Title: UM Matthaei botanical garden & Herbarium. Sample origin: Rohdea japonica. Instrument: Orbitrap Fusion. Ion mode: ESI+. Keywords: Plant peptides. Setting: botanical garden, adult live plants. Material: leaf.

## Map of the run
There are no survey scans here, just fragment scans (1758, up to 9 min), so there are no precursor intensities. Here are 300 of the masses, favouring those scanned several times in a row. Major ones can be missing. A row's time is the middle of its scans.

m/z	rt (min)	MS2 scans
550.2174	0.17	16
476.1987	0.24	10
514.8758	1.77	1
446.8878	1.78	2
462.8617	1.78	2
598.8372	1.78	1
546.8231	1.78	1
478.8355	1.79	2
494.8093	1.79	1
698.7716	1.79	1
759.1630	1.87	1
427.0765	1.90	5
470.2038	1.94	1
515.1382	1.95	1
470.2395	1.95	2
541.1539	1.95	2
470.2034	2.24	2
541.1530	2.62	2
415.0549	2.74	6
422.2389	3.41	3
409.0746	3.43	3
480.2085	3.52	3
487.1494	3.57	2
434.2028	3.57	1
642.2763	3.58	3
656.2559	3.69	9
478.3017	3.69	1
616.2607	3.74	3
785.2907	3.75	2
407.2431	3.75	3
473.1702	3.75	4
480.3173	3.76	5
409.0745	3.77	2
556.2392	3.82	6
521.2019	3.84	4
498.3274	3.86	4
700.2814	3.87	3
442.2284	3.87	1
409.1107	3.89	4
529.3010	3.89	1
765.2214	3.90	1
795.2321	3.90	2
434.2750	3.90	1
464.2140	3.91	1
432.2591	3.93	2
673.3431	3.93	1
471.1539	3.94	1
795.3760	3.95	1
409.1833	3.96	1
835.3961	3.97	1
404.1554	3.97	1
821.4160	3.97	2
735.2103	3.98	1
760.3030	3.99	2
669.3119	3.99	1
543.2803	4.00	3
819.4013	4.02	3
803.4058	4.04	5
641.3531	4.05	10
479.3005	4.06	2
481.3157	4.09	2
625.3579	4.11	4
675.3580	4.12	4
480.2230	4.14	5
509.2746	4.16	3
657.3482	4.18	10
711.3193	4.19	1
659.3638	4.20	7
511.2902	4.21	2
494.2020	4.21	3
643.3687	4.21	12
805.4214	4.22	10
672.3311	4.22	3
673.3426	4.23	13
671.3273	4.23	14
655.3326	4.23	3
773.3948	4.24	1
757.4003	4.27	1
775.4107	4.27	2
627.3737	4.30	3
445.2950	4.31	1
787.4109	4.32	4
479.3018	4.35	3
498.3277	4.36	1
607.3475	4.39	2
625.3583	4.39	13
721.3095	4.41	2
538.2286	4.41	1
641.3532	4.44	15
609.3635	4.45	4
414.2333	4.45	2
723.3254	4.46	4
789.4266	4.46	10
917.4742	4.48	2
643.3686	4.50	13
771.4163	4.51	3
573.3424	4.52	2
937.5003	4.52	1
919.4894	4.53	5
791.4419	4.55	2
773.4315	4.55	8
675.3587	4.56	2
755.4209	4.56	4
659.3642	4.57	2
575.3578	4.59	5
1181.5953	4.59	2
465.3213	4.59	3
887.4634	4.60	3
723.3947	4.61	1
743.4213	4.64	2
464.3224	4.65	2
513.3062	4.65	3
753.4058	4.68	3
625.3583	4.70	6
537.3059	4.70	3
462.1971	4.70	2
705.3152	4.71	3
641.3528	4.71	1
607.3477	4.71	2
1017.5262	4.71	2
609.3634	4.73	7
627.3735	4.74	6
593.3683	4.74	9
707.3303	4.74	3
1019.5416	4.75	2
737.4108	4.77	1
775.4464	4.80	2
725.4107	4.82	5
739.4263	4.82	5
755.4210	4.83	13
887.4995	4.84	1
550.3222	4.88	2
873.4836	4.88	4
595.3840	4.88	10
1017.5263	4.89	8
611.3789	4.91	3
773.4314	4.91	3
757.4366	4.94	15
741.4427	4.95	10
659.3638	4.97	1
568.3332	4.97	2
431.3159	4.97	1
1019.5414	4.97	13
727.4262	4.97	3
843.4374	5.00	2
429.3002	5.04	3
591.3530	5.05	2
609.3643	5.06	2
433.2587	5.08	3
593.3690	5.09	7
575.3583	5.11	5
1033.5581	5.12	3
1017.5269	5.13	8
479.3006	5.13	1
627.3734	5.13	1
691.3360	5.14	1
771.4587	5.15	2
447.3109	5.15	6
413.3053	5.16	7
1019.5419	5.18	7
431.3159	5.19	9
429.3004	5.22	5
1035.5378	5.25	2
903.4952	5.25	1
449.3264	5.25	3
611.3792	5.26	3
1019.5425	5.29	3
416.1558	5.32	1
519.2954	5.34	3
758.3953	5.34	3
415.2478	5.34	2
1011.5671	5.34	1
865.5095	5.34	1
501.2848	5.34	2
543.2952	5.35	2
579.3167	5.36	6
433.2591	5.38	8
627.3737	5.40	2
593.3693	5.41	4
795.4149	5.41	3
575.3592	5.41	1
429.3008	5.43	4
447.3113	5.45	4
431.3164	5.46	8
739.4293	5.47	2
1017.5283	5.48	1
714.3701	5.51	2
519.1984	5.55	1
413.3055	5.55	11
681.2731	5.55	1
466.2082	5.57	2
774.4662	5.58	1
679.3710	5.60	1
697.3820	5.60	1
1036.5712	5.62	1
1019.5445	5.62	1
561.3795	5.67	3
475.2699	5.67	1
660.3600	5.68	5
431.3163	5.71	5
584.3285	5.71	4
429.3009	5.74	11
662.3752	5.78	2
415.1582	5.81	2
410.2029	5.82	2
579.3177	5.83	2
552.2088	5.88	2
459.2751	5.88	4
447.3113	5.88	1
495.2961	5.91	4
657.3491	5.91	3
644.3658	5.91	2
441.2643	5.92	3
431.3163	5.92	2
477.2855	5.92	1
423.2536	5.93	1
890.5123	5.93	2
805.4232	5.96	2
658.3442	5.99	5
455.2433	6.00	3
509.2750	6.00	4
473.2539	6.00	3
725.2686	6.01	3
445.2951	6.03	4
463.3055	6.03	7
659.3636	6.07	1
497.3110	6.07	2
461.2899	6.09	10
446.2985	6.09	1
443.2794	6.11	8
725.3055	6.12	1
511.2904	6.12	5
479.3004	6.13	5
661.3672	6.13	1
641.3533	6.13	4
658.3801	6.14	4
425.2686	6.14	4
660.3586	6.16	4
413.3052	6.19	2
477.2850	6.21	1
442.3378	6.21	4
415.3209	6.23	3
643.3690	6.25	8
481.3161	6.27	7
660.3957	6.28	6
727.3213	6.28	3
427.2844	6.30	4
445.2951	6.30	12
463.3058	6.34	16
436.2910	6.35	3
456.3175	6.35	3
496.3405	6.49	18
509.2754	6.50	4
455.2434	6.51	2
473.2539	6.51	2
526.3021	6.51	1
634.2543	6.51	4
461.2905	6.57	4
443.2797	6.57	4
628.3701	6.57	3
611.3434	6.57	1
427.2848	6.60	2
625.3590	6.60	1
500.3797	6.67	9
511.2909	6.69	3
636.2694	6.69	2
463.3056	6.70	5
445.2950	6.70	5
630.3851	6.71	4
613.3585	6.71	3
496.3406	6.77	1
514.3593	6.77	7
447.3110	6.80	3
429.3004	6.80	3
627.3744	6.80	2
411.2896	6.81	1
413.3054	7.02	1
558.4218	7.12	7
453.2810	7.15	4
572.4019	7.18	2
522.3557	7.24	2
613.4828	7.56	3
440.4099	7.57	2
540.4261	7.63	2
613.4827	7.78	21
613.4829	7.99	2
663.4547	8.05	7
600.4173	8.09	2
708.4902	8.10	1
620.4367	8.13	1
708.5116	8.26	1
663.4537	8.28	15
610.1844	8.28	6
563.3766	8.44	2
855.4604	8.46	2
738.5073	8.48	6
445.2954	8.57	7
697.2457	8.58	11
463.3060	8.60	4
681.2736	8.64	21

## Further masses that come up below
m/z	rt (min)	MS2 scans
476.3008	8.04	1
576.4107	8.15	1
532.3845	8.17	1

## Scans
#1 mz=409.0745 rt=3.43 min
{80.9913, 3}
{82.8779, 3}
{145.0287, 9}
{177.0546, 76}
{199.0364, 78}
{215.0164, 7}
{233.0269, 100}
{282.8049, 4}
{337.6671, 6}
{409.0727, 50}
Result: [M+Na]+ of C16H18O11, probably O-Feruloylgalactaric acid, COc1cc(C=CC(=O)OC(C(=O)O)C(O)C(O)C(O)C(=O)O)ccc1O. Class: Organooxygen compounds.
Structure candidates for C16H18O11 [M+Na]+, most likely first:
O-Feruloylgalactaric acid, COc1cc(C=CC(=O)OC(C(=O)O)C(O)C(O)C(O)C(=O)O)ccc1O, p=0.83
not listed, p=0.17
Fragment ions:
409.0727 = C16H18NaO11+ precursor
233.0269 = C6H10NaO8+
215.0164 = C6H8NaO7+
199.0364 = C10H8NaO3+
177.0546 = C10H9O3+ feruloyl acylium
145.0287 = C9H5O2+

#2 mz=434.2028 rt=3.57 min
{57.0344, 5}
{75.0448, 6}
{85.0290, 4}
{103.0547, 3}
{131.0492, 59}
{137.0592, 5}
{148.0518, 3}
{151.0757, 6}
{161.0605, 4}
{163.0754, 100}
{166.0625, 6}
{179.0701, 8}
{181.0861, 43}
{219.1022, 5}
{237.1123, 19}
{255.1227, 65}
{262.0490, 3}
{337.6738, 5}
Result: [M+NH4]+ of C19H28O10; a weak lead is COc1cc(C=CCO)ccc1OC(CO)COC1OC(CO)C(O)C(O)C1O or something close to it.
Structure candidates for C19H28O10 [M+NH4]+, most likely first:
COc1cc(C=CCO)ccc1OC(CO)COC1OC(CO)C(O)C(O)C1O, p=0.28
COc1cc(C=CCOC(CO)COC2OC(CO)C(O)C(O)C2O)ccc1O, p=0.13
not listed, p=0.59
Fragment ions:
255.1227 = C13H19O5+
237.1123 = C13H17O4+
219.1022 = C13H15O3+
181.0861 = C10H13O3+
179.0701 = C10H11O3+
163.0754 = C10H11O2+
151.0757 = C9H11O2+
137.0592 = C8H9O2+
131.0492 = C9H7O+
75.0448 = C3H7O2+
57.0344 = C3H5O+

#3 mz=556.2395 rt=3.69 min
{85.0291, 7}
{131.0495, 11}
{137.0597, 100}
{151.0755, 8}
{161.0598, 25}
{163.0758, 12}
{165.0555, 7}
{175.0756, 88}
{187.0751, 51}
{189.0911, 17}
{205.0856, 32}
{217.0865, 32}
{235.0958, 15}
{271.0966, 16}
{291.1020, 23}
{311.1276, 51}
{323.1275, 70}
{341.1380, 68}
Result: [M+NH4]+ of C26H34O12: COc1cc(C(O)C2COC(c3ccc(OC4OC(CO)C(O)C(O)C4O)c(OC)c3)C2CO)ccc1O, or an isomer much like it. Class: Lignan glycosides.
Structure candidates for C26H34O12 [M+NH4]+, most likely first:
olivil 4-O-glucopyranoside, COc1cc(CC2(O)COC(c3ccc(OC4OC(CO)C(O)C(O)C4O)c(OC)c3)C2CO)ccc1O, p=0.08
COc1cc(C(O)C2COC(c3ccc(OC4OC(CO)C(O)C(O)C4O)c(OC)c3)C2CO)ccc1O, p=0.08
Olivil 4'-O-glucoside, COc1cc(C2OCC(O)(Cc3ccc(OC4OC(CO)C(O)C(O)C4O)c(OC)c3)C2CO)ccc1O, p=0.06
COc1cc2c(cc1O)CC(O)(CO)C(CO)C2c1ccc(OC2OC(CO)C(O)C(O)C2O)c(OC)c1, p=0.05
Tanegoside (Not validated), COc1cc(C2OCC(C(OC3OC(CO)C(O)C(O)C3O)c3ccc(O)c(OC)c3)C2CO)ccc1O, p=0.04
not listed, p=0.69
Fragment ions:
291.1020 = C19H15O3+
271.0966 = C16H15O4+
235.0958 = C13H15O4+
217.0865 = C13H13O3+
205.0856 = C12H13O3+
189.0911 = C12H13O2+
187.0751 = C12H11O2+
175.0756 = C11H11O2+
165.0555 = C9H9O3+
163.0758 = C10H11O2+
161.0598 = C10H9O2+
151.0755 = C9H11O2+
137.0597 = C8H9O2+
131.0495 = C9H7O+
85.0291 = C4H5O2+

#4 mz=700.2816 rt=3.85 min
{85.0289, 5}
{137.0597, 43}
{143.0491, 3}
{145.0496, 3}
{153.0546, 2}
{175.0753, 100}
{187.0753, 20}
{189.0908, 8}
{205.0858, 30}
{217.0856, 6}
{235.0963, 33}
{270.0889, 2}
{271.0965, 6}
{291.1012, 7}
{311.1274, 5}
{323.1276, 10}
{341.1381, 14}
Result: C32H42O16, seen as [M+NH4]+. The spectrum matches Pinoresinol diglucoside, COc1cc(C2OCC3C(c4ccc(OC5OC(CO)C(O)C(O)C5O)c(OC)c4)OCC23)ccc1OC1OC(CO)C(O)C(O)C1O (MSI level 2). A positional isomer or stereoisomer could give the same spectrum. Class: Lignan glycosides.
Fragment ions:
341.1381 = C20H21O5+
323.1276 = C20H19O4+
311.1274 = C19H19O4+
291.1012 = C19H15O3+
271.0965 = C16H15O4+
235.0963 = C13H15O4+
217.0856 = C13H13O3+
205.0858 = C12H13O3+
189.0908 = C12H13O2+
187.0753 = C12H11O2+
175.0753 = C11H11O2+
153.0546 = C8H9O3+
143.0491 = C10H7O+
137.0597 = C8H9O2+
85.0289 = C4H5O2+

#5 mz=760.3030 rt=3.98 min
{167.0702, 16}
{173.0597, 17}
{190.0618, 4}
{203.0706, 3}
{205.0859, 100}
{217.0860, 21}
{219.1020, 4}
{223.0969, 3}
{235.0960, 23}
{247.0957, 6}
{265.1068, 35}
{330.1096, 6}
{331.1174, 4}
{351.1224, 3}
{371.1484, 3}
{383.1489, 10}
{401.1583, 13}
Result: Neutral formula C34H46O18 ([M+NH4]+); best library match Eleutheroside E, SMILES COc1cc(C2OCC3C(c4cc(OC)c(OC5OC(CO)C(O)C(O)C5O)c(OC)c4)OCC23)cc(OC)c1OC1OC(CO)C(O)C(O)C1O. Regioisomers cannot be ruled out by MS2. Belongs to Lignans, neolignans and related compounds / Lignan glycosides.
Fragment ions:
383.1489 = C22H23O6+
371.1484 = C21H23O6+
351.1224 = C21H19O5+
331.1174 = C18H19O6+
265.1068 = C14H17O5+
247.0957 = C14H15O4+
235.0960 = C13H15O4+
219.1020 = C13H15O3+
217.0860 = C13H13O3+
205.0859 = C12H13O3+
203.0706 = C12H11O3+
173.0597 = C11H9O2+
167.0702 = C9H11O3+

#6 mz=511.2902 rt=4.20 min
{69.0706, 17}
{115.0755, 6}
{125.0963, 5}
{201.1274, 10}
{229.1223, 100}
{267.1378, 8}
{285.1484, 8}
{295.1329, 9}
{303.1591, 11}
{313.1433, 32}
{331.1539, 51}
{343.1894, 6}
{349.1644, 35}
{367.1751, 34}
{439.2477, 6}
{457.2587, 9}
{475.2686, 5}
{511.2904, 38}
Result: C27H42O9, [M+H]+: C1(C)CCC2(OC1)OC1CC3C4C(=O)C(O)C5(O)C(O)C(O)C(O)C(O)C5(C)C4CCC3(C)C1C2C or an isomer (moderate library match).
Fragment ions:
511.2904 = C27H43O9+ precursor
475.2686 = C27H39O7+
457.2587 = C27H37O6+
439.2477 = C27H35O5+
367.1751 = C19H27O7+
349.1644 = C19H25O6+
303.1591 = C18H23O4+
267.1378 = C18H19O2+
229.1223 = C15H17O2+
201.1274 = C14H17O+
125.0963 = C8H13O+
115.0755 = C6H11O2+
69.0706 = C5H9+

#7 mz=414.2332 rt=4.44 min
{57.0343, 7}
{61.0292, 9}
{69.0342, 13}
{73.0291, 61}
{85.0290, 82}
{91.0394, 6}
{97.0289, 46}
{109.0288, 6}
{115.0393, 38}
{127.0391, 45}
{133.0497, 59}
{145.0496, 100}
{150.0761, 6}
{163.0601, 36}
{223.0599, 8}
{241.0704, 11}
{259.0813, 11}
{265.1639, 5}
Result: [M+NH4]+ of C17H32O10; a weak lead is hexyl 6-O-pentopyranosylhexopyranoside, CCCCCCOC1OC(COC2OCC(O)C(O)C2O)C(O)C(O)C1O or something close to it. Class: Fatty Acyls.
Structure candidates for C17H32O10 [M+NH4]+, most likely first:
hexyl 6-O-pentopyranosylhexopyranoside, CCCCCCOC1OC(COC2OCC(O)C(O)C2O)C(O)C(O)C1O, p=0.42
1-Hexanol arabinosylglucoside, CCCCCCOC1OC(COC2OC(CO)C(O)C2O)C(O)C(O)C1O, p=0.09
not listed, p=0.49
Fragment ions:
265.1639 = C12H25O6+
223.0599 = C11H11O5+
163.0601 = C6H11O5+
150.0761 = C5H12NO4+
145.0496 = C6H9O4+
133.0497 = C5H9O4+
127.0391 = C6H7O3+
115.0393 = C5H7O3+
109.0288 = C6H5O2+
97.0289 = C5H5O2+
91.0394 = C3H7O3+
85.0290 = C4H5O2+
73.0291 = C3H5O2+
69.0342 = C4H5O+
61.0292 = C2H5O2+
57.0343 = C3H5O+

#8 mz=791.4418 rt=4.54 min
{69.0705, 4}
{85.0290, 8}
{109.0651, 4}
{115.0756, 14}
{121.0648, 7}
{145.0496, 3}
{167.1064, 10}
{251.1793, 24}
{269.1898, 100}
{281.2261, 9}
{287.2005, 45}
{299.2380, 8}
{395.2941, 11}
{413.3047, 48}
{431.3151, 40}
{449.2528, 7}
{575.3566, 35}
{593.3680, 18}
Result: [M+H]+ of C39H66O16; probably CC(CCC1(O)OC2CC3C4CCC5(O)CC(OC6OC(CO)C(O)C(O)C6O)C(O)CC5(C)C4CCC3(C)C2C1C)COC1OC(CO)C(O)C(O)C1O or a near isomer. Class: Steroids and steroid derivatives.
Fragment ions:
593.3680 = C33H53O9+
449.2528 = C25H37O7+
431.3151 = C27H43O4+
413.3047 = C27H41O3+
395.2941 = C27H39O2+
299.2380 = C21H31O+
287.2005 = C19H27O2+
281.2261 = C21H29+
269.1898 = C19H25O+
251.1793 = C19H23+
167.1064 = C10H15O2+
121.0648 = C8H9O+
115.0756 = C6H11O2+
85.0290 = C4H5O2+
69.0705 = C5H9+

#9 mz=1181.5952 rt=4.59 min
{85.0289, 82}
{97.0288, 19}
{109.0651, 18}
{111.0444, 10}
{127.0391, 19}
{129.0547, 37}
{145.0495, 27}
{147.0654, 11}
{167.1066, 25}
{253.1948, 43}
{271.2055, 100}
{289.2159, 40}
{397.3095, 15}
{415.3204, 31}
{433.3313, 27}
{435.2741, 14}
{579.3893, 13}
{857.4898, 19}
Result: [M+H]+ of C56H92O26; a weak lead is CC(CCC1(O)OC2CC3C4CC=C5CC(OC6OC(CO)C(OC7OC(C)C(O)C(O)C7O)C(OC7OCC(O)C(O)C7O)C6OC6OC(C)C(O)C(O)C6O)CCC5(C)C4CCC3(C)C2C1C)COC1OC(CO)C(O)C(O)C1O or something close to it. Class: Steroids and steroid derivatives.
Fragment ions:
857.4898 = C44H73O16+
435.2741 = C25H39O6+
433.3313 = C27H45O4+
415.3204 = C27H43O3+
397.3095 = C27H41O2+
289.2159 = C19H29O2+
271.2055 = C19H27O+
253.1948 = C19H25+
167.1066 = C10H15O2+
147.0654 = C6H11O4+
145.0495 = C6H9O4+
129.0547 = C6H9O3+
127.0391 = C6H7O3+
111.0444 = C6H7O2+
109.0651 = C7H9O+
97.0288 = C5H5O2+
85.0289 = C4H5O2+

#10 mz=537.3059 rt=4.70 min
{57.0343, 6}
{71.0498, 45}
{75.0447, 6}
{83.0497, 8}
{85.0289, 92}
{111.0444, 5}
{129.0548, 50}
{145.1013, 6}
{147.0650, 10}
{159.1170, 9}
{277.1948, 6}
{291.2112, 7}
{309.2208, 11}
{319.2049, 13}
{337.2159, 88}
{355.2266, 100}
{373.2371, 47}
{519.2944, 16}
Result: Neutral formula C29H44O9 ([M+H]+); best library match Desglucouzarin, SMILES CC12CCC(OC3OC(CO)C(O)C(O)C3O)CC1CCC1C2CCC2(C)C(C3=CC(=O)OC3)CCC12O. Stereochemistry is not determined. Class: Lipids and lipid-like molecules > Steroids and steroid derivatives.
Fragment ions:
519.2944 = C29H43O8+
373.2371 = C23H33O4+
355.2266 = C23H31O3+
309.2208 = C22H29O+
291.2112 = C22H27+
277.1948 = C21H25+
159.1170 = C12H15+
147.0650 = C6H11O4+
145.1013 = C11H13+
129.0548 = C6H9O3+
111.0444 = C6H7O2+
85.0289 = C4H5O2+
83.0497 = C5H7O+
75.0447 = C3H7O2+
71.0498 = C4H7O+
57.0343 = C3H5O+

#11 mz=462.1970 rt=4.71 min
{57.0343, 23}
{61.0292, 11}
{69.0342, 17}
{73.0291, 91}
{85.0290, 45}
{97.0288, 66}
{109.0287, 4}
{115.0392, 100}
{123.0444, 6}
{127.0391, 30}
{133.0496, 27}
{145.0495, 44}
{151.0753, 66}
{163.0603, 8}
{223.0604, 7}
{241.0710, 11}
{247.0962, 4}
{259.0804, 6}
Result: [M+NH4]+ of C20H28O11; a weak lead is C=CCc1ccc(O)c(OC2OC(COC3OCC(O)C(O)C3O)C(O)C(O)C2O)c1 or something close to it. Class: Organooxygen compounds.
Structure candidates for C20H28O11 [M+NH4]+, most likely first:
Forsythenside L, C=CCc1ccc(OC2OC(COC3OCC(O)C(O)C3O)C(O)C(O)C2O)c(O)c1, p=0.11
C=CCc1ccc(O)c(OC2OC(COC3OCC(O)C(O)C3O)C(O)C(O)C2O)c1, p=0.11
not listed, p=0.78
Fragment ions:
259.0804 = C11H15O7+
247.0962 = C14H15O4+
241.0710 = C11H13O6+
223.0604 = C11H11O5+
163.0603 = C6H11O5+
151.0753 = C9H11O2+
145.0495 = C6H9O4+
133.0496 = C5H9O4+
127.0391 = C6H7O3+
123.0444 = C7H7O2+
115.0392 = C5H7O3+
97.0288 = C5H5O2+
85.0290 = C4H5O2+
73.0291 = C3H5O2+
69.0342 = C4H5O+
61.0292 = C2H5O2+
57.0343 = C3H5O+

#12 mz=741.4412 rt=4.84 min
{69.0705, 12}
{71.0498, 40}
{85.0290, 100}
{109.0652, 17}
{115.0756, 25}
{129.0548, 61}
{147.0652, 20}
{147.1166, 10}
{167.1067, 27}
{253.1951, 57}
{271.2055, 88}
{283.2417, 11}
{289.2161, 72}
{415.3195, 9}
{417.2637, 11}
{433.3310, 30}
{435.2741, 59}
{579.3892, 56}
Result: [M+H]+ of C39H64O13; a weak lead is CC1CCC2(OC1)OC1CC3C4CC(O)C5CC(OC6OC(CO)C(OC7OC(C)C(O)C(O)C7O)C(O)C6O)CCC5(C)C4CCC3(C)C1C2C or something close to it. Class: Steroids and steroid derivatives.
Fragment ions:
579.3892 = C33H55O8+
435.2741 = C25H39O6+
433.3310 = C27H45O4+
417.2637 = C25H37O5+
289.2161 = C19H29O2+
283.2417 = C21H31+
271.2055 = C19H27O+
253.1951 = C19H25+
167.1067 = C10H15O2+
147.1166 = C11H15+
147.0652 = C6H11O4+
129.0548 = C6H9O3+
115.0756 = C6H11O2+
109.0652 = C7H9O+
85.0290 = C4H5O2+
71.0498 = C4H7O+
69.0705 = C5H9+

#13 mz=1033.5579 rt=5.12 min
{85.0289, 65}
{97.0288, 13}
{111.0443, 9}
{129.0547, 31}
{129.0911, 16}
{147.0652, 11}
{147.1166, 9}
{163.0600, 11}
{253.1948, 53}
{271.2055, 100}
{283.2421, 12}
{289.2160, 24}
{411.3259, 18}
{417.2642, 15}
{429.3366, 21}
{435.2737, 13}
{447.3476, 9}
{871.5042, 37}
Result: [M+H]+ of C51H84O21; a weak lead is CC(CCC1(O)OC2CC3C4CC=C5CC(OC6OC(CO)C(O)C(OC7OCC(C)C(O)C7O)C6OC6OC(C)C(O)C(O)C6O)CCC5(C)C4CCC3(C)C2C1C)COC1OC(CO)C(O)C(O)C1O or something close to it. Class: Steroids and steroid derivatives.
Fragment ions:
871.5042 = C45H75O16+
447.3476 = C28H47O4+
435.2737 = C25H39O6+
429.3366 = C28H45O3+
417.2642 = C25H37O5+
411.3259 = C28H43O2+
289.2160 = C19H29O2+
283.2421 = C21H31+
271.2055 = C19H27O+
253.1948 = C19H25+
163.0600 = C6H11O5+
147.1166 = C11H15+
147.0652 = C6H11O4+
129.0911 = C7H13O2+
129.0547 = C6H9O3+
111.0443 = C6H7O2+
97.0288 = C5H5O2+
85.0289 = C4H5O2+

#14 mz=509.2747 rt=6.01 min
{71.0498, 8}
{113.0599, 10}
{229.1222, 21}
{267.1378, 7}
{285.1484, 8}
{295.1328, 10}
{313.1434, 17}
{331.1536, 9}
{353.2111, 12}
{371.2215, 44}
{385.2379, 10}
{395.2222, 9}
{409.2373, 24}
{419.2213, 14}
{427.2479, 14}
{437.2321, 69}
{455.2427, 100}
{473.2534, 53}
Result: C27H40O9, [M+H]+: C1(=C)CCC2(OC1)OC1CC3C4C(=O)C(O)C5(O)C(O)C(O)C(O)C(O)C5(C)C4CCC3(C)C1C2C or an isomer (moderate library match).
Fragment ions:
473.2534 = C27H37O7+
455.2427 = C27H35O6+
437.2321 = C27H33O5+
427.2479 = C26H35O5+
419.2213 = C27H31O4+
409.2373 = C26H33O4+
395.2222 = C25H31O4+
371.2215 = C23H31O4+
331.1536 = C19H23O5+
285.1484 = C18H21O3+
267.1378 = C18H19O2+
229.1222 = C15H17O2+
113.0599 = C6H9O2+
71.0498 = C4H7O+

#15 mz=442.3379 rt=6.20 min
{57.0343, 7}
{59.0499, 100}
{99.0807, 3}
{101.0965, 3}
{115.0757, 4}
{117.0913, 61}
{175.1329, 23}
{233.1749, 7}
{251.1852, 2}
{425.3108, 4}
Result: [M+NH4]+ of C21H44O8, probably PPG (7), CC(O)COC(C)COC(C)COC(C)COC(C)COC(C)COC(C)CO. Class: Organooxygen compounds.
Structure candidates for C21H44O8 [M+NH4]+, most likely first:
PPG (7), CC(O)COC(C)COC(C)COC(C)COC(C)COC(C)COC(C)CO, p=0.86
CC(O)COCC(C)OCC(C)OCC(C)OCC(C)OCC(C)OCC(C)O, p=0.03
not listed, p=0.11
Fragment ions:
425.3108 = C21H45O8+
233.1749 = C12H25O4+
175.1329 = C9H19O3+
117.0913 = C6H13O2+
115.0757 = C6H11O2+
59.0499 = C3H7O+
57.0343 = C3H5O+

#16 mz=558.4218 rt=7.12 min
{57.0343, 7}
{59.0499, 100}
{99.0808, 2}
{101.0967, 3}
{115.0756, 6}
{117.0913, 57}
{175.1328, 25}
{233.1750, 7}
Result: PPG (9), CC(O)COC(C)COC(C)COC(C)COC(C)COC(C)COC(C)COC(C)COC(C)CO; C27H56O10, [M+NH4]+. No standard was run. Class: Organooxygen compounds.
Structure candidates for C27H56O10 [M+NH4]+, most likely first:
PPG (9), CC(O)COC(C)COC(C)COC(C)COC(C)COC(C)COC(C)COC(C)COC(C)CO, p=0.97
not listed, p=0.03
Fragment ions:
233.1750 = C12H25O4+
175.1328 = C9H19O3+
117.0913 = C6H13O2+
115.0756 = C6H11O2+
59.0499 = C3H7O+
57.0343 = C3H5O+

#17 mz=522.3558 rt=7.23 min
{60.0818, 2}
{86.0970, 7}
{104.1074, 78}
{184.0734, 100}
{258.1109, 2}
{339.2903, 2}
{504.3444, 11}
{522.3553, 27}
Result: Level 3: LPC 18:1 | C26H52NO7P | [M+H]+.
Fragment ions:
522.3553 = C26H53NO7P+ precursor
504.3444 = C26H51NO6P+
184.0734 = C5H15NO4P+
104.1074 = C5H14NO+
86.0970 = C5H12N+

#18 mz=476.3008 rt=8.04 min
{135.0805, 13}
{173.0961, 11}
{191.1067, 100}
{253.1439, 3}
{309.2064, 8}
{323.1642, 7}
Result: [M+NH4]+ of C27H38O6, probably CCCCOCCOCC(O)COc1ccc(C(C)(C)c2ccc(OCC3CO3)cc2)cc1. Class: Benzene and substituted derivatives.
Structure candidates for C27H38O6 [M+NH4]+, most likely first:
CCCCOCCOCC(O)COc1ccc(C(C)(C)c2ccc(OCC3CO3)cc2)cc1, p=0.78
not listed, p=0.22
Fragment ions:
309.2064 = C18H29O4+ from *C(C)(C)c1ccc(OCC(O)COCCOCCCC)cc1
191.1067 = C12H15O2+ from *C(C)(C)c1ccc(OCC2CO2)cc1
173.0961 = C12H13O+
135.0805 = C9H11O+

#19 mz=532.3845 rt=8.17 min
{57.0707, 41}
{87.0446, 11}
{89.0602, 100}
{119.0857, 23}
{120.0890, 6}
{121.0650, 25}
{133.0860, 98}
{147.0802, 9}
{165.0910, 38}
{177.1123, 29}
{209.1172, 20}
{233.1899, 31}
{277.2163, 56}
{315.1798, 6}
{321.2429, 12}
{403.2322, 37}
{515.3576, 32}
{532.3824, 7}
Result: [M+NH4]+ of C28H50O8, probably CC(C)(C)CC(C)(C)c1ccc(OCCOCCOCCOCCOCCOCCOCCO)cc1. Class: Benzene and substituted derivatives.
Structure candidates for C28H50O8 [M+NH4]+, most likely first:
CC(C)(C)CC(C)(C)c1ccc(OCCOCCOCCOCCOCCOCCOCCO)cc1, p=0.79
not listed, p=0.21
Fragment ions:
532.3824 = C28H54NO8+ precursor
515.3576 = C28H51O8+
403.2322 = C20H35O8+ from *c1ccc(OCCOCCOCCOCCOCCOCCOCCO)cc1
315.1798 = C16H27O6+
277.2163 = C18H29O2+ from *CCOCCOc1ccc(C(C)(C)CC(C)(C)C)cc1
233.1899 = C16H25O+ from *CCOc1ccc(C(C)(C)CC(C)(C)C)cc1
209.1172 = C12H17O3+
165.0910 = C10H13O2+
147.0802 = C10H11O+
121.0650 = C8H9O+
119.0857 = C9H11+
87.0446 = C4H7O2+
57.0707 = C4H9+ from *C(C)(C)C

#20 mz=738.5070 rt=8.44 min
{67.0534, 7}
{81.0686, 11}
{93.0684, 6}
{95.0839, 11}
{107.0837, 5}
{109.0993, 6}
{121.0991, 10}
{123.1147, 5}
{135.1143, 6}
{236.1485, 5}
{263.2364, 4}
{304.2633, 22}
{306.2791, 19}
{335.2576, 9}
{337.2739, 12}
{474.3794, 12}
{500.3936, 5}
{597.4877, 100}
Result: Level 3: PE 36:5 | C41H72NO8P | [M+H]+.
Fragment ions:
597.4877 = C39H65O4+
337.2739 = C21H37O3+
335.2576 = C21H35O3+
306.2791 = C20H36NO+
304.2633 = C20H34NO+
263.2364 = C18H31O+
236.1485 = C10H22NO5+
67.0534 = C5H7+

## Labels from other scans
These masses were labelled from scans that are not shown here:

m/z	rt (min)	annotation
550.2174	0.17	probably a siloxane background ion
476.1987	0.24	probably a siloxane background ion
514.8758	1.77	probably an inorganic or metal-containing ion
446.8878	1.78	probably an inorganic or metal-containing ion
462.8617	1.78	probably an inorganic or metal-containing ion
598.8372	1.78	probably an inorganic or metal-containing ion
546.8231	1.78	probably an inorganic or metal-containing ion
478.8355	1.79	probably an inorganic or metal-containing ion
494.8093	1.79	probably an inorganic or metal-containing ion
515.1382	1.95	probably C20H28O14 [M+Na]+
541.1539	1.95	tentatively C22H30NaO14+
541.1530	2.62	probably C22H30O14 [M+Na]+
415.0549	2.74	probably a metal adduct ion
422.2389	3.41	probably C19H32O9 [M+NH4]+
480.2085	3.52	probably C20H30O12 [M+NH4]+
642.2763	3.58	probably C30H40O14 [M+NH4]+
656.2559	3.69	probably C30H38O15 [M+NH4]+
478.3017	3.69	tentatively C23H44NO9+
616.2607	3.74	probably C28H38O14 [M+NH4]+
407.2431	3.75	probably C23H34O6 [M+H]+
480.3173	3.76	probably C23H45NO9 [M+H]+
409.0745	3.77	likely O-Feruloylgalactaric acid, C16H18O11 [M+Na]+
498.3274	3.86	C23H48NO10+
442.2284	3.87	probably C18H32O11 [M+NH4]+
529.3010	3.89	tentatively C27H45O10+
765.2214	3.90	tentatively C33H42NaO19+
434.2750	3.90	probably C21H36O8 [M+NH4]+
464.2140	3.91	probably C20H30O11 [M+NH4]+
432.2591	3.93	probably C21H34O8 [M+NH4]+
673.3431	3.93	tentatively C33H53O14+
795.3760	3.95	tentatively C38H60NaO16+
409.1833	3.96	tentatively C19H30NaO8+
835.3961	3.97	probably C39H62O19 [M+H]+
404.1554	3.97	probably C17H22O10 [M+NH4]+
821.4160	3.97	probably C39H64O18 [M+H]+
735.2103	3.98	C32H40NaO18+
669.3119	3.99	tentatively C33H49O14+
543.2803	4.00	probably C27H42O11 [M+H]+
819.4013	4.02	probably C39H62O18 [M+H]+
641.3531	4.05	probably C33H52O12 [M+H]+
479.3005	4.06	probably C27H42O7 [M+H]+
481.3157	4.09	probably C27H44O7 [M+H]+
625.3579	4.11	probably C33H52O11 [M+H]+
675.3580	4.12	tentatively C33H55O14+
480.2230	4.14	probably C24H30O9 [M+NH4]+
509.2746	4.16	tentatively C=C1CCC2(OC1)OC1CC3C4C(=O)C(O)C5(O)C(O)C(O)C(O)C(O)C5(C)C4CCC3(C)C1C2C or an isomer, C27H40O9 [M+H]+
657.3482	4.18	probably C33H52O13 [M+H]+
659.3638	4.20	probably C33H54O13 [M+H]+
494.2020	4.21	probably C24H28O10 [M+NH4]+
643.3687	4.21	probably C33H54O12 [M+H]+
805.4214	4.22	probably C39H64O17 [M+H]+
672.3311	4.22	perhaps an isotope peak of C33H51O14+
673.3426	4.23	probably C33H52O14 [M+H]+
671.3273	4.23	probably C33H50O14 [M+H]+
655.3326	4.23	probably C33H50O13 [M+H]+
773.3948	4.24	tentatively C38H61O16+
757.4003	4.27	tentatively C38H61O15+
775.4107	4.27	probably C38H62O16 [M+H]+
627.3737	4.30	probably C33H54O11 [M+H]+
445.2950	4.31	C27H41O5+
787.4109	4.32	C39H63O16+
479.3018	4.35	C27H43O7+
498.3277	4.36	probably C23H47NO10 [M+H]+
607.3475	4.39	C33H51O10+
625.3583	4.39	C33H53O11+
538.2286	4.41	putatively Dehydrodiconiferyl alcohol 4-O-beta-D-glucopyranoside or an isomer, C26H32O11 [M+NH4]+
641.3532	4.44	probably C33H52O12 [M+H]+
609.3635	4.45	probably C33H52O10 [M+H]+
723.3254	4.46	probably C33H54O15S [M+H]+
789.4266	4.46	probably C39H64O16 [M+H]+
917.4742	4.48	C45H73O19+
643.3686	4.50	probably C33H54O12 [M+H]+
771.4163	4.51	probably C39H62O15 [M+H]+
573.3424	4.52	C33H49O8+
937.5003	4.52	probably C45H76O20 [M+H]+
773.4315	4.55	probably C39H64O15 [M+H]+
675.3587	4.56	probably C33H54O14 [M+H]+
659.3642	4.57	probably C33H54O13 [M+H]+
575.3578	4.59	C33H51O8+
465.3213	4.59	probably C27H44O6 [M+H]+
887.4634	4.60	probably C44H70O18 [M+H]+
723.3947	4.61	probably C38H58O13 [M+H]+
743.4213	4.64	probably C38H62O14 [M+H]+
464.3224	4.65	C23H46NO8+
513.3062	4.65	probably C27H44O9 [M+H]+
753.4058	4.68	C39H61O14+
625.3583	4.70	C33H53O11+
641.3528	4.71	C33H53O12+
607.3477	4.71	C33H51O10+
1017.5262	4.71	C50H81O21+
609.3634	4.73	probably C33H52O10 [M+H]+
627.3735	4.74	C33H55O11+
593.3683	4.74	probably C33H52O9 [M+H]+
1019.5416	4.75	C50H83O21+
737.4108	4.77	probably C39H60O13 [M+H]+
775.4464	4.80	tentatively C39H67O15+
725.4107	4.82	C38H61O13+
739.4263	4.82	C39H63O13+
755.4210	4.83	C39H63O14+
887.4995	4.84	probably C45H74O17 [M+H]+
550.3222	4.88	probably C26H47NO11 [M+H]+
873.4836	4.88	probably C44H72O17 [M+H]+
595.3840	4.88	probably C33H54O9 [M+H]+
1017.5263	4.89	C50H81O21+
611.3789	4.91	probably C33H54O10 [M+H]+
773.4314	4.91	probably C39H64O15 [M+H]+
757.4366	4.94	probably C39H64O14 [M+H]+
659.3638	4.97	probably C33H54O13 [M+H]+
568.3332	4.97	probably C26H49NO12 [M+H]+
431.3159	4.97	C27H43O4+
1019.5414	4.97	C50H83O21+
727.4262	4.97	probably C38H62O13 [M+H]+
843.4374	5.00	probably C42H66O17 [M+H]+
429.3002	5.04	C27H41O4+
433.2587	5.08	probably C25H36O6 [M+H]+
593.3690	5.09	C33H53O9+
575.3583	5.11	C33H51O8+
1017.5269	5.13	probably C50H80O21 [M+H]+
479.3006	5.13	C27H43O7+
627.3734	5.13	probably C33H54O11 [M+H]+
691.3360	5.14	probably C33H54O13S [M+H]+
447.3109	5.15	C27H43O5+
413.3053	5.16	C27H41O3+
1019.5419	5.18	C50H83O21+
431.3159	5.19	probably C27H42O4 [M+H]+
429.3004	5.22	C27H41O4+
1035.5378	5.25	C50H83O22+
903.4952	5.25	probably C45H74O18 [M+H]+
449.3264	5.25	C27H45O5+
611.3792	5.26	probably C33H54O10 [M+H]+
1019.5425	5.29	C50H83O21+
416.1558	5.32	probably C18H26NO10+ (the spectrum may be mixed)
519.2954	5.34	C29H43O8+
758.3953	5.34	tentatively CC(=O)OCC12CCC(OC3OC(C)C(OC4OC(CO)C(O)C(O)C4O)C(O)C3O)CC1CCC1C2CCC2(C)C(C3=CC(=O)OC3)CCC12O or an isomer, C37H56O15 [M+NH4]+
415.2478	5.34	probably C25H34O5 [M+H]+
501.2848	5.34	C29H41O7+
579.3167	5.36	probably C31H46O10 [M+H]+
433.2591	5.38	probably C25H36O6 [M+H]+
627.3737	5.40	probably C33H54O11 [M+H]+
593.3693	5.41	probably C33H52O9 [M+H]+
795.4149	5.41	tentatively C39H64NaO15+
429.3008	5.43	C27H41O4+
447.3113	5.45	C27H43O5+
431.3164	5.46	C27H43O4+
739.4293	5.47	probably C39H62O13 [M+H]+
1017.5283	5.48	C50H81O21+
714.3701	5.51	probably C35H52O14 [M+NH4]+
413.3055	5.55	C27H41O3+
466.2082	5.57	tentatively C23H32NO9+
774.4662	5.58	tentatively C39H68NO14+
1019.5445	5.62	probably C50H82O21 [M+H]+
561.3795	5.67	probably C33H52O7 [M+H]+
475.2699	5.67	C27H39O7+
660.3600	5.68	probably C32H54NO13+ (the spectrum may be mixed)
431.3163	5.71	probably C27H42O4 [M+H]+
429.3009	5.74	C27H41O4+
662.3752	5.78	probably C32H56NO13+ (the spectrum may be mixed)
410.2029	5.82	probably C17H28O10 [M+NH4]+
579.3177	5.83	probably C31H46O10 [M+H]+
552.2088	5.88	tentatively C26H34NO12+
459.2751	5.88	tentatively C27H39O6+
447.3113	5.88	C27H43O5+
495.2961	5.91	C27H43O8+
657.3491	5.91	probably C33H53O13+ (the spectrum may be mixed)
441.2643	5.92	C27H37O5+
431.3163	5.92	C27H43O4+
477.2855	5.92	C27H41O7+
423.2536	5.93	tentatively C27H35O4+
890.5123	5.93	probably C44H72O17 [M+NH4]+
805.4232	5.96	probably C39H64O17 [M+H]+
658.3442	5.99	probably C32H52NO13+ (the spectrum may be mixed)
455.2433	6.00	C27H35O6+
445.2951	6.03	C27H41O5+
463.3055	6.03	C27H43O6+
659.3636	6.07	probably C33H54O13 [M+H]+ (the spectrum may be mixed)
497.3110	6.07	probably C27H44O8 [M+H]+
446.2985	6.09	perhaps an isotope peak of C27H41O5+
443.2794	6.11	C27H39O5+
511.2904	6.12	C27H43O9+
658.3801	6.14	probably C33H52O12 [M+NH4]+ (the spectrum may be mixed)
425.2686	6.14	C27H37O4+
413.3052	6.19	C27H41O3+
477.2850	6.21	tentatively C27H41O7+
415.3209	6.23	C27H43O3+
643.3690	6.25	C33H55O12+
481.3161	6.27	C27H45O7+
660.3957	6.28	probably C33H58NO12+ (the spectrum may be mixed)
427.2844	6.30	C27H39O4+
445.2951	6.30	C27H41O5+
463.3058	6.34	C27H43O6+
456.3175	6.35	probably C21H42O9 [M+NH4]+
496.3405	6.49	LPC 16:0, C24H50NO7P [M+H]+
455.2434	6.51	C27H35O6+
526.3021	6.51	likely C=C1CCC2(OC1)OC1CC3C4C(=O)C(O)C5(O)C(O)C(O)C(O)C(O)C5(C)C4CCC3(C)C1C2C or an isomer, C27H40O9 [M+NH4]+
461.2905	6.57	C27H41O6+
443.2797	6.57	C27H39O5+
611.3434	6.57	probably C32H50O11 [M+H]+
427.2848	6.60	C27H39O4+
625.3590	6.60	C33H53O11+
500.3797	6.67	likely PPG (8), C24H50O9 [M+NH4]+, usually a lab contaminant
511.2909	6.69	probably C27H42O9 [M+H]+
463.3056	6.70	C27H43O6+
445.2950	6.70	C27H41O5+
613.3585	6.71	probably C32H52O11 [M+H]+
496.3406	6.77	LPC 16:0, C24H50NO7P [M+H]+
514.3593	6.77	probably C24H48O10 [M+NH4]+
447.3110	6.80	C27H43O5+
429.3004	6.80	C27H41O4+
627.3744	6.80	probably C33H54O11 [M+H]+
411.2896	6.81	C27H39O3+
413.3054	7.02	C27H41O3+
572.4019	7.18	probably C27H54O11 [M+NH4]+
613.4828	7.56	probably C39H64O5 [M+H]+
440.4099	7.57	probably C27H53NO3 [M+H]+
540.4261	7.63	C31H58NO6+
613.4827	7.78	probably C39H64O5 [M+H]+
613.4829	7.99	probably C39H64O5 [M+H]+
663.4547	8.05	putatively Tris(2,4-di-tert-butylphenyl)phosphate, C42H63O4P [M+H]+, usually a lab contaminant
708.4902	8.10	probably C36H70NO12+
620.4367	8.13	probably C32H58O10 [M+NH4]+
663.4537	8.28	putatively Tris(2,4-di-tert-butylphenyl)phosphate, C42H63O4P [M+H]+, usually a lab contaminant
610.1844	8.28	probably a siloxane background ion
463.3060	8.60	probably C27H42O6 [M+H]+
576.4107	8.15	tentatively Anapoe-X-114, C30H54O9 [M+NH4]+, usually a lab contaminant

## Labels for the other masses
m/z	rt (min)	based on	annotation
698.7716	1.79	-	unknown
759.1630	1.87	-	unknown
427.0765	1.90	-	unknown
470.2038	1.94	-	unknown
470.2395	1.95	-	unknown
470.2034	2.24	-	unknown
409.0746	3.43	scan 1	likely O-Feruloylgalactaric acid, C16H18O11 [M+Na]+
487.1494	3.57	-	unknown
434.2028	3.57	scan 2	tentatively COc1cc(C=CCO)ccc1OC(CO)COC1OC(CO)C(O)C(O)C1O or an isomer, C19H28O10 [M+NH4]+
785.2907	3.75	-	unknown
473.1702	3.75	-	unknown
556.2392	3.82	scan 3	COc1cc(C(O)C2COC(c3ccc(OC4OC(CO)C(O)C(O)C4O)c(OC)c3)C2CO)ccc1O or an isomer, C26H34O12 [M+NH4]+
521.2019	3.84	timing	probably [M+H-H2O]+ of the molecule that gives 556.2392 (C26H34O12)
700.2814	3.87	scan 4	putatively Pinoresinol diglucoside or an isomer, C32H42O16 [M+NH4]+
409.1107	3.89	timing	probably [M+Na]+ of the molecule that gives 404.1554 (C17H22O10)
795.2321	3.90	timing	probably [2M+Na]+ of the molecule that gives 404.1554 (C17H22O10)
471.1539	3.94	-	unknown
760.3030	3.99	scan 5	putatively Eleutheroside E or an isomer, C34H46O18 [M+NH4]+
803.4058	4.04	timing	probably [M+H-H2O]+ of the molecule that gives 821.4160 (C39H64O18)
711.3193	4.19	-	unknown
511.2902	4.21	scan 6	tentatively CC1CCC2(OC1)OC1CC3C4C(=O)C(O)C5(O)C(O)C(O)C(O)C(O)C5(C)C4CCC3(C)C1C2C or an isomer, C27H42O9 [M+H]+
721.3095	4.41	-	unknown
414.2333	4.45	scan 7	tentatively hexyl 6-O-pentopyranosylhexopyranoside or an isomer, C17H32O10 [M+NH4]+
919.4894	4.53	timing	probably [M+H-H2O]+ of the molecule that gives 937.5003 (C45H76O20)
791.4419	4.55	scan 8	likely CC(CCC1(O)OC2CC3C4CCC5(O)CC(OC6OC(CO)C(O)C(O)C6O)C(O)CC5(C)C4CCC3(C)C2C1C)COC1OC(CO)C(O)C(O)C1O or an isomer, C39H66O16 [M+H]+
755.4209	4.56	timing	probably [M+H-2H2O]+ of the molecule that gives 791.4419 (C39H66O16)
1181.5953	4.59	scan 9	tentatively CC(CCC1(O)OC2CC3C4CC=C5CC(OC6OC(CO)C(OC7OC(C)C(O)C(O)C7O)C(OC7OCC(O)C(O)C7O)C6OC6OC(C)C(O)C(O)C6O)CCC5(C)C4CCC3(C)C2C1C)COC1OC(CO)C(O)C(O)C1O or an isomer, C56H92O26 [M+H]+
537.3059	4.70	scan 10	putatively Desglucouzarin or an isomer, C29H44O9 [M+H]+
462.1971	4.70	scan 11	tentatively C=CCc1ccc(O)c(OC2OC(COC3OCC(O)C(O)C3O)C(O)C(O)C2O)c1 or an isomer, C20H28O11 [M+NH4]+
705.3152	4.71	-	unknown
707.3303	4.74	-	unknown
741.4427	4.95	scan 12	tentatively CC1CCC2(OC1)OC1CC3C4CC(O)C5CC(OC6OC(CO)C(OC7OC(C)C(O)C(O)C7O)C(O)C6O)CCC5(C)C4CCC3(C)C1C2C or an isomer, C39H64O13 [M+H]+
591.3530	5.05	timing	probably [M+H-2H2O]+ of the molecule that gives 627.3734 (C33H54O11)
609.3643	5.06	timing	probably [M+H-H2O]+ of the molecule that gives 627.3734 (C33H54O11)
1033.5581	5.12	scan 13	tentatively CC(CCC1(O)OC2CC3C4CC=C5CC(OC6OC(CO)C(O)C(OC7OCC(C)C(O)C7O)C6OC6OC(C)C(O)C(O)C6O)CCC5(C)C4CCC3(C)C2C1C)COC1OC(CO)C(O)C(O)C1O or an isomer, C51H84O21 [M+H]+
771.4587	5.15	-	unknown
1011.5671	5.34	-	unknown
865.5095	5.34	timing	probably [2M+H]+ of the molecule that gives 433.2591 (C25H36O6)
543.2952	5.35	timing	probably [M+H-2H2O]+ of the molecule that gives 579.3167 (C31H46O10)
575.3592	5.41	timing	probably [M+H-H2O]+ of the molecule that gives 593.3693 (C33H52O9)
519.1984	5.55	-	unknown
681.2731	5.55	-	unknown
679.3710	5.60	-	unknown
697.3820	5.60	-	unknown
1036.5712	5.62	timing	probably [M+NH4]+ of the molecule that gives 1019.5445 (C50H82O21)
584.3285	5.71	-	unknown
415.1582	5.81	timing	probably [M+Na]+ of the molecule that gives 410.2029 (C17H28O10)
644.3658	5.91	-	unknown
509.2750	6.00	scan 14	tentatively C=C1CCC2(OC1)OC1CC3C4C(=O)C(O)C5(O)C(O)C(O)C(O)C(O)C5(C)C4CCC3(C)C1C2C or an isomer, C27H40O9 [M+H]+
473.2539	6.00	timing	probably [M+H-2H2O]+ of the molecule that gives 509.2750 (C27H40O9)
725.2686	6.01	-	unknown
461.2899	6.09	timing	probably [M+H-2H2O]+ of the molecule that gives 497.3110 (C27H44O8)
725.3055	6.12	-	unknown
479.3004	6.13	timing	probably [M+H-H2O]+ of the molecule that gives 497.3110 (C27H44O8)
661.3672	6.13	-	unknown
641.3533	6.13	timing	probably [M+H]+ of the molecule that gives 658.3801 (C33H52O12)
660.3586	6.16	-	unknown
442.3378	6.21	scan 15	likely PPG (7), C21H44O8 [M+NH4]+, usually a lab contaminant
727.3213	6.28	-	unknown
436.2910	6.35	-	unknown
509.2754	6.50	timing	probably [M+H]+ of the molecule that gives 526.3021 (C27H40O9)
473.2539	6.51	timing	probably [M+H-2H2O]+ of the molecule that gives 526.3021 (C27H40O9)
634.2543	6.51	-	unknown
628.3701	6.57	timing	probably [M+NH4]+ of the molecule that gives 611.3434 (C32H50O11)
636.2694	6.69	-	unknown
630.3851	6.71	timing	probably [M+NH4]+ of the molecule that gives 613.3585 (C32H52O11)
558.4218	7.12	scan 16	PPG (9), C27H56O10 [M+NH4]+, usually a lab contaminant
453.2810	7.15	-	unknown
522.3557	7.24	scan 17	LPC 18:1, C26H52NO7P [M+H]+
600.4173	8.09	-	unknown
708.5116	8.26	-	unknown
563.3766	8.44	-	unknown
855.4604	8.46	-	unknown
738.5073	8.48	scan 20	PE 36:5, C41H72NO8P [M+H]+
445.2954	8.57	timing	probably [M+H-H2O]+ of the molecule that gives 463.3060 (C27H42O6)
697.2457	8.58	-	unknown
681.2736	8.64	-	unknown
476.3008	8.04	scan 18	likely CCCCOCCOCC(O)COc1ccc(C(C)(C)c2ccc(OCC3CO3)cc2)cc1, C27H38O6 [M+NH4]+, usually a lab contaminant
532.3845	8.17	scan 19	likely CC(C)(C)CC(C)(C)c1ccc(OCCOCCOCCOCCOCCOCCOCCO)cc1, C28H50O8 [M+NH4]+, usually a lab contaminant

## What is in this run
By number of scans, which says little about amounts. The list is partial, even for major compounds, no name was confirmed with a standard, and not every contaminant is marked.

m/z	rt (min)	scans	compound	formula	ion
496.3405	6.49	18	LPC 16:0	C24H50NO7P	[M+H]+
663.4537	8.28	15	putatively Tris(2,4-di-tert-butylphenyl)phosphate, usually a lab contaminant	C42H63O4P	[M+H]+
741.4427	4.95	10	tentatively CC1CCC2(OC1)OC1CC3C4CC(O)C5CC(OC6OC(CO)C(OC7OC(C)C(O)C(O)C7O)C(O)C6O)CCC5(C)C4CCC3(C)C1C2C or an isomer	C39H64O13	[M+H]+
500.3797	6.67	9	likely PPG (8), usually a lab contaminant	C24H50O9	[M+NH4]+
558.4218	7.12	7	PPG (9), usually a lab contaminant	C27H56O10	[M+NH4]+
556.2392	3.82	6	COc1cc(C(O)C2COC(c3ccc(OC4OC(CO)C(O)C(O)C4O)c(OC)c3)C2CO)ccc1O or an isomer	C26H34O12	[M+NH4]+
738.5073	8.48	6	PE 36:5	C41H72NO8P	[M+H]+
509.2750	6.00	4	tentatively C=C1CCC2(OC1)OC1CC3C4C(=O)C(O)C5(O)C(O)C(O)C(O)C(O)C5(C)C4CCC3(C)C1C2C or an isomer	C27H40O9	[M+H]+
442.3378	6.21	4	likely PPG (7), usually a lab contaminant	C21H44O8	[M+NH4]+
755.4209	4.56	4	likely CC(CCC1(O)OC2CC3C4CCC5(O)CC(OC6OC(CO)C(O)C(O)C6O)C(O)CC5(C)C4CCC3(C)C2C1C)COC1OC(CO)C(O)C(O)C1O or an isomer	C39H66O16	probably [M+H-2H2O]+
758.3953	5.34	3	tentatively CC(=O)OCC12CCC(OC3OC(C)C(OC4OC(CO)C(O)C(O)C4O)C(O)C3O)CC1CCC1C2CCC2(C)C(C3=CC(=O)OC3)CCC12O or an isomer	C37H56O15	[M+NH4]+
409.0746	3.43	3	likely O-Feruloylgalactaric acid	C16H18O11	[M+Na]+
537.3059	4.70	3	putatively Desglucouzarin or an isomer	C29H44O9	[M+H]+
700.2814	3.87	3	putatively Pinoresinol diglucoside or an isomer	C32H42O16	[M+NH4]+
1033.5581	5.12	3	tentatively CC(CCC1(O)OC2CC3C4CC=C5CC(OC6OC(CO)C(O)C(OC7OCC(C)C(O)C7O)C6OC6OC(C)C(O)C(O)C6O)CCC5(C)C4CCC3(C)C2C1C)COC1OC(CO)C(O)C(O)C1O or an isomer	C51H84O21	[M+H]+
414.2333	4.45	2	tentatively hexyl 6-O-pentopyranosylhexopyranoside or an isomer	C17H32O10	[M+NH4]+
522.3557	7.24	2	LPC 18:1	C26H52NO7P	[M+H]+
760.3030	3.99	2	putatively Eleutheroside E or an isomer	C34H46O18	[M+NH4]+
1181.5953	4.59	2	tentatively CC(CCC1(O)OC2CC3C4CC=C5CC(OC6OC(CO)C(OC7OC(C)C(O)C(O)C7O)C(OC7OCC(O)C(O)C7O)C6OC6OC(C)C(O)C(O)C6O)CCC5(C)C4CCC3(C)C2C1C)COC1OC(CO)C(O)C(O)C1O or an isomer	C56H92O26	[M+H]+
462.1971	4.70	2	tentatively C=CCc1ccc(O)c(OC2OC(COC3OCC(O)C(O)C3O)C(O)C(O)C2O)c1 or an isomer	C20H28O11	[M+NH4]+
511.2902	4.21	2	tentatively CC1CCC2(OC1)OC1CC3C4C(=O)C(O)C5(O)C(O)C(O)C(O)C(O)C5(C)C4CCC3(C)C1C2C or an isomer	C27H42O9	[M+H]+
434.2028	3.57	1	tentatively COc1cc(C=CCO)ccc1OC(CO)COC1OC(CO)C(O)C(O)C1O or an isomer	C19H28O10	[M+NH4]+
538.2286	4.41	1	putatively Dehydrodiconiferyl alcohol 4-O-beta-D-glucopyranoside or an isomer	C26H32O11	[M+NH4]+
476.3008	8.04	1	likely CCCCOCCOCC(O)COc1ccc(C(C)(C)c2ccc(OCC3CO3)cc2)cc1, usually a lab contaminant	C27H38O6	[M+NH4]+
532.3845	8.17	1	likely CC(C)(C)CC(C)(C)c1ccc(OCCOCCOCCOCCOCCOCCOCCO)cc1, usually a lab contaminant	C28H50O8	[M+NH4]+
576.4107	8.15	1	tentatively Anapoe-X-114, usually a lab contaminant	C30H54O9	[M+NH4]+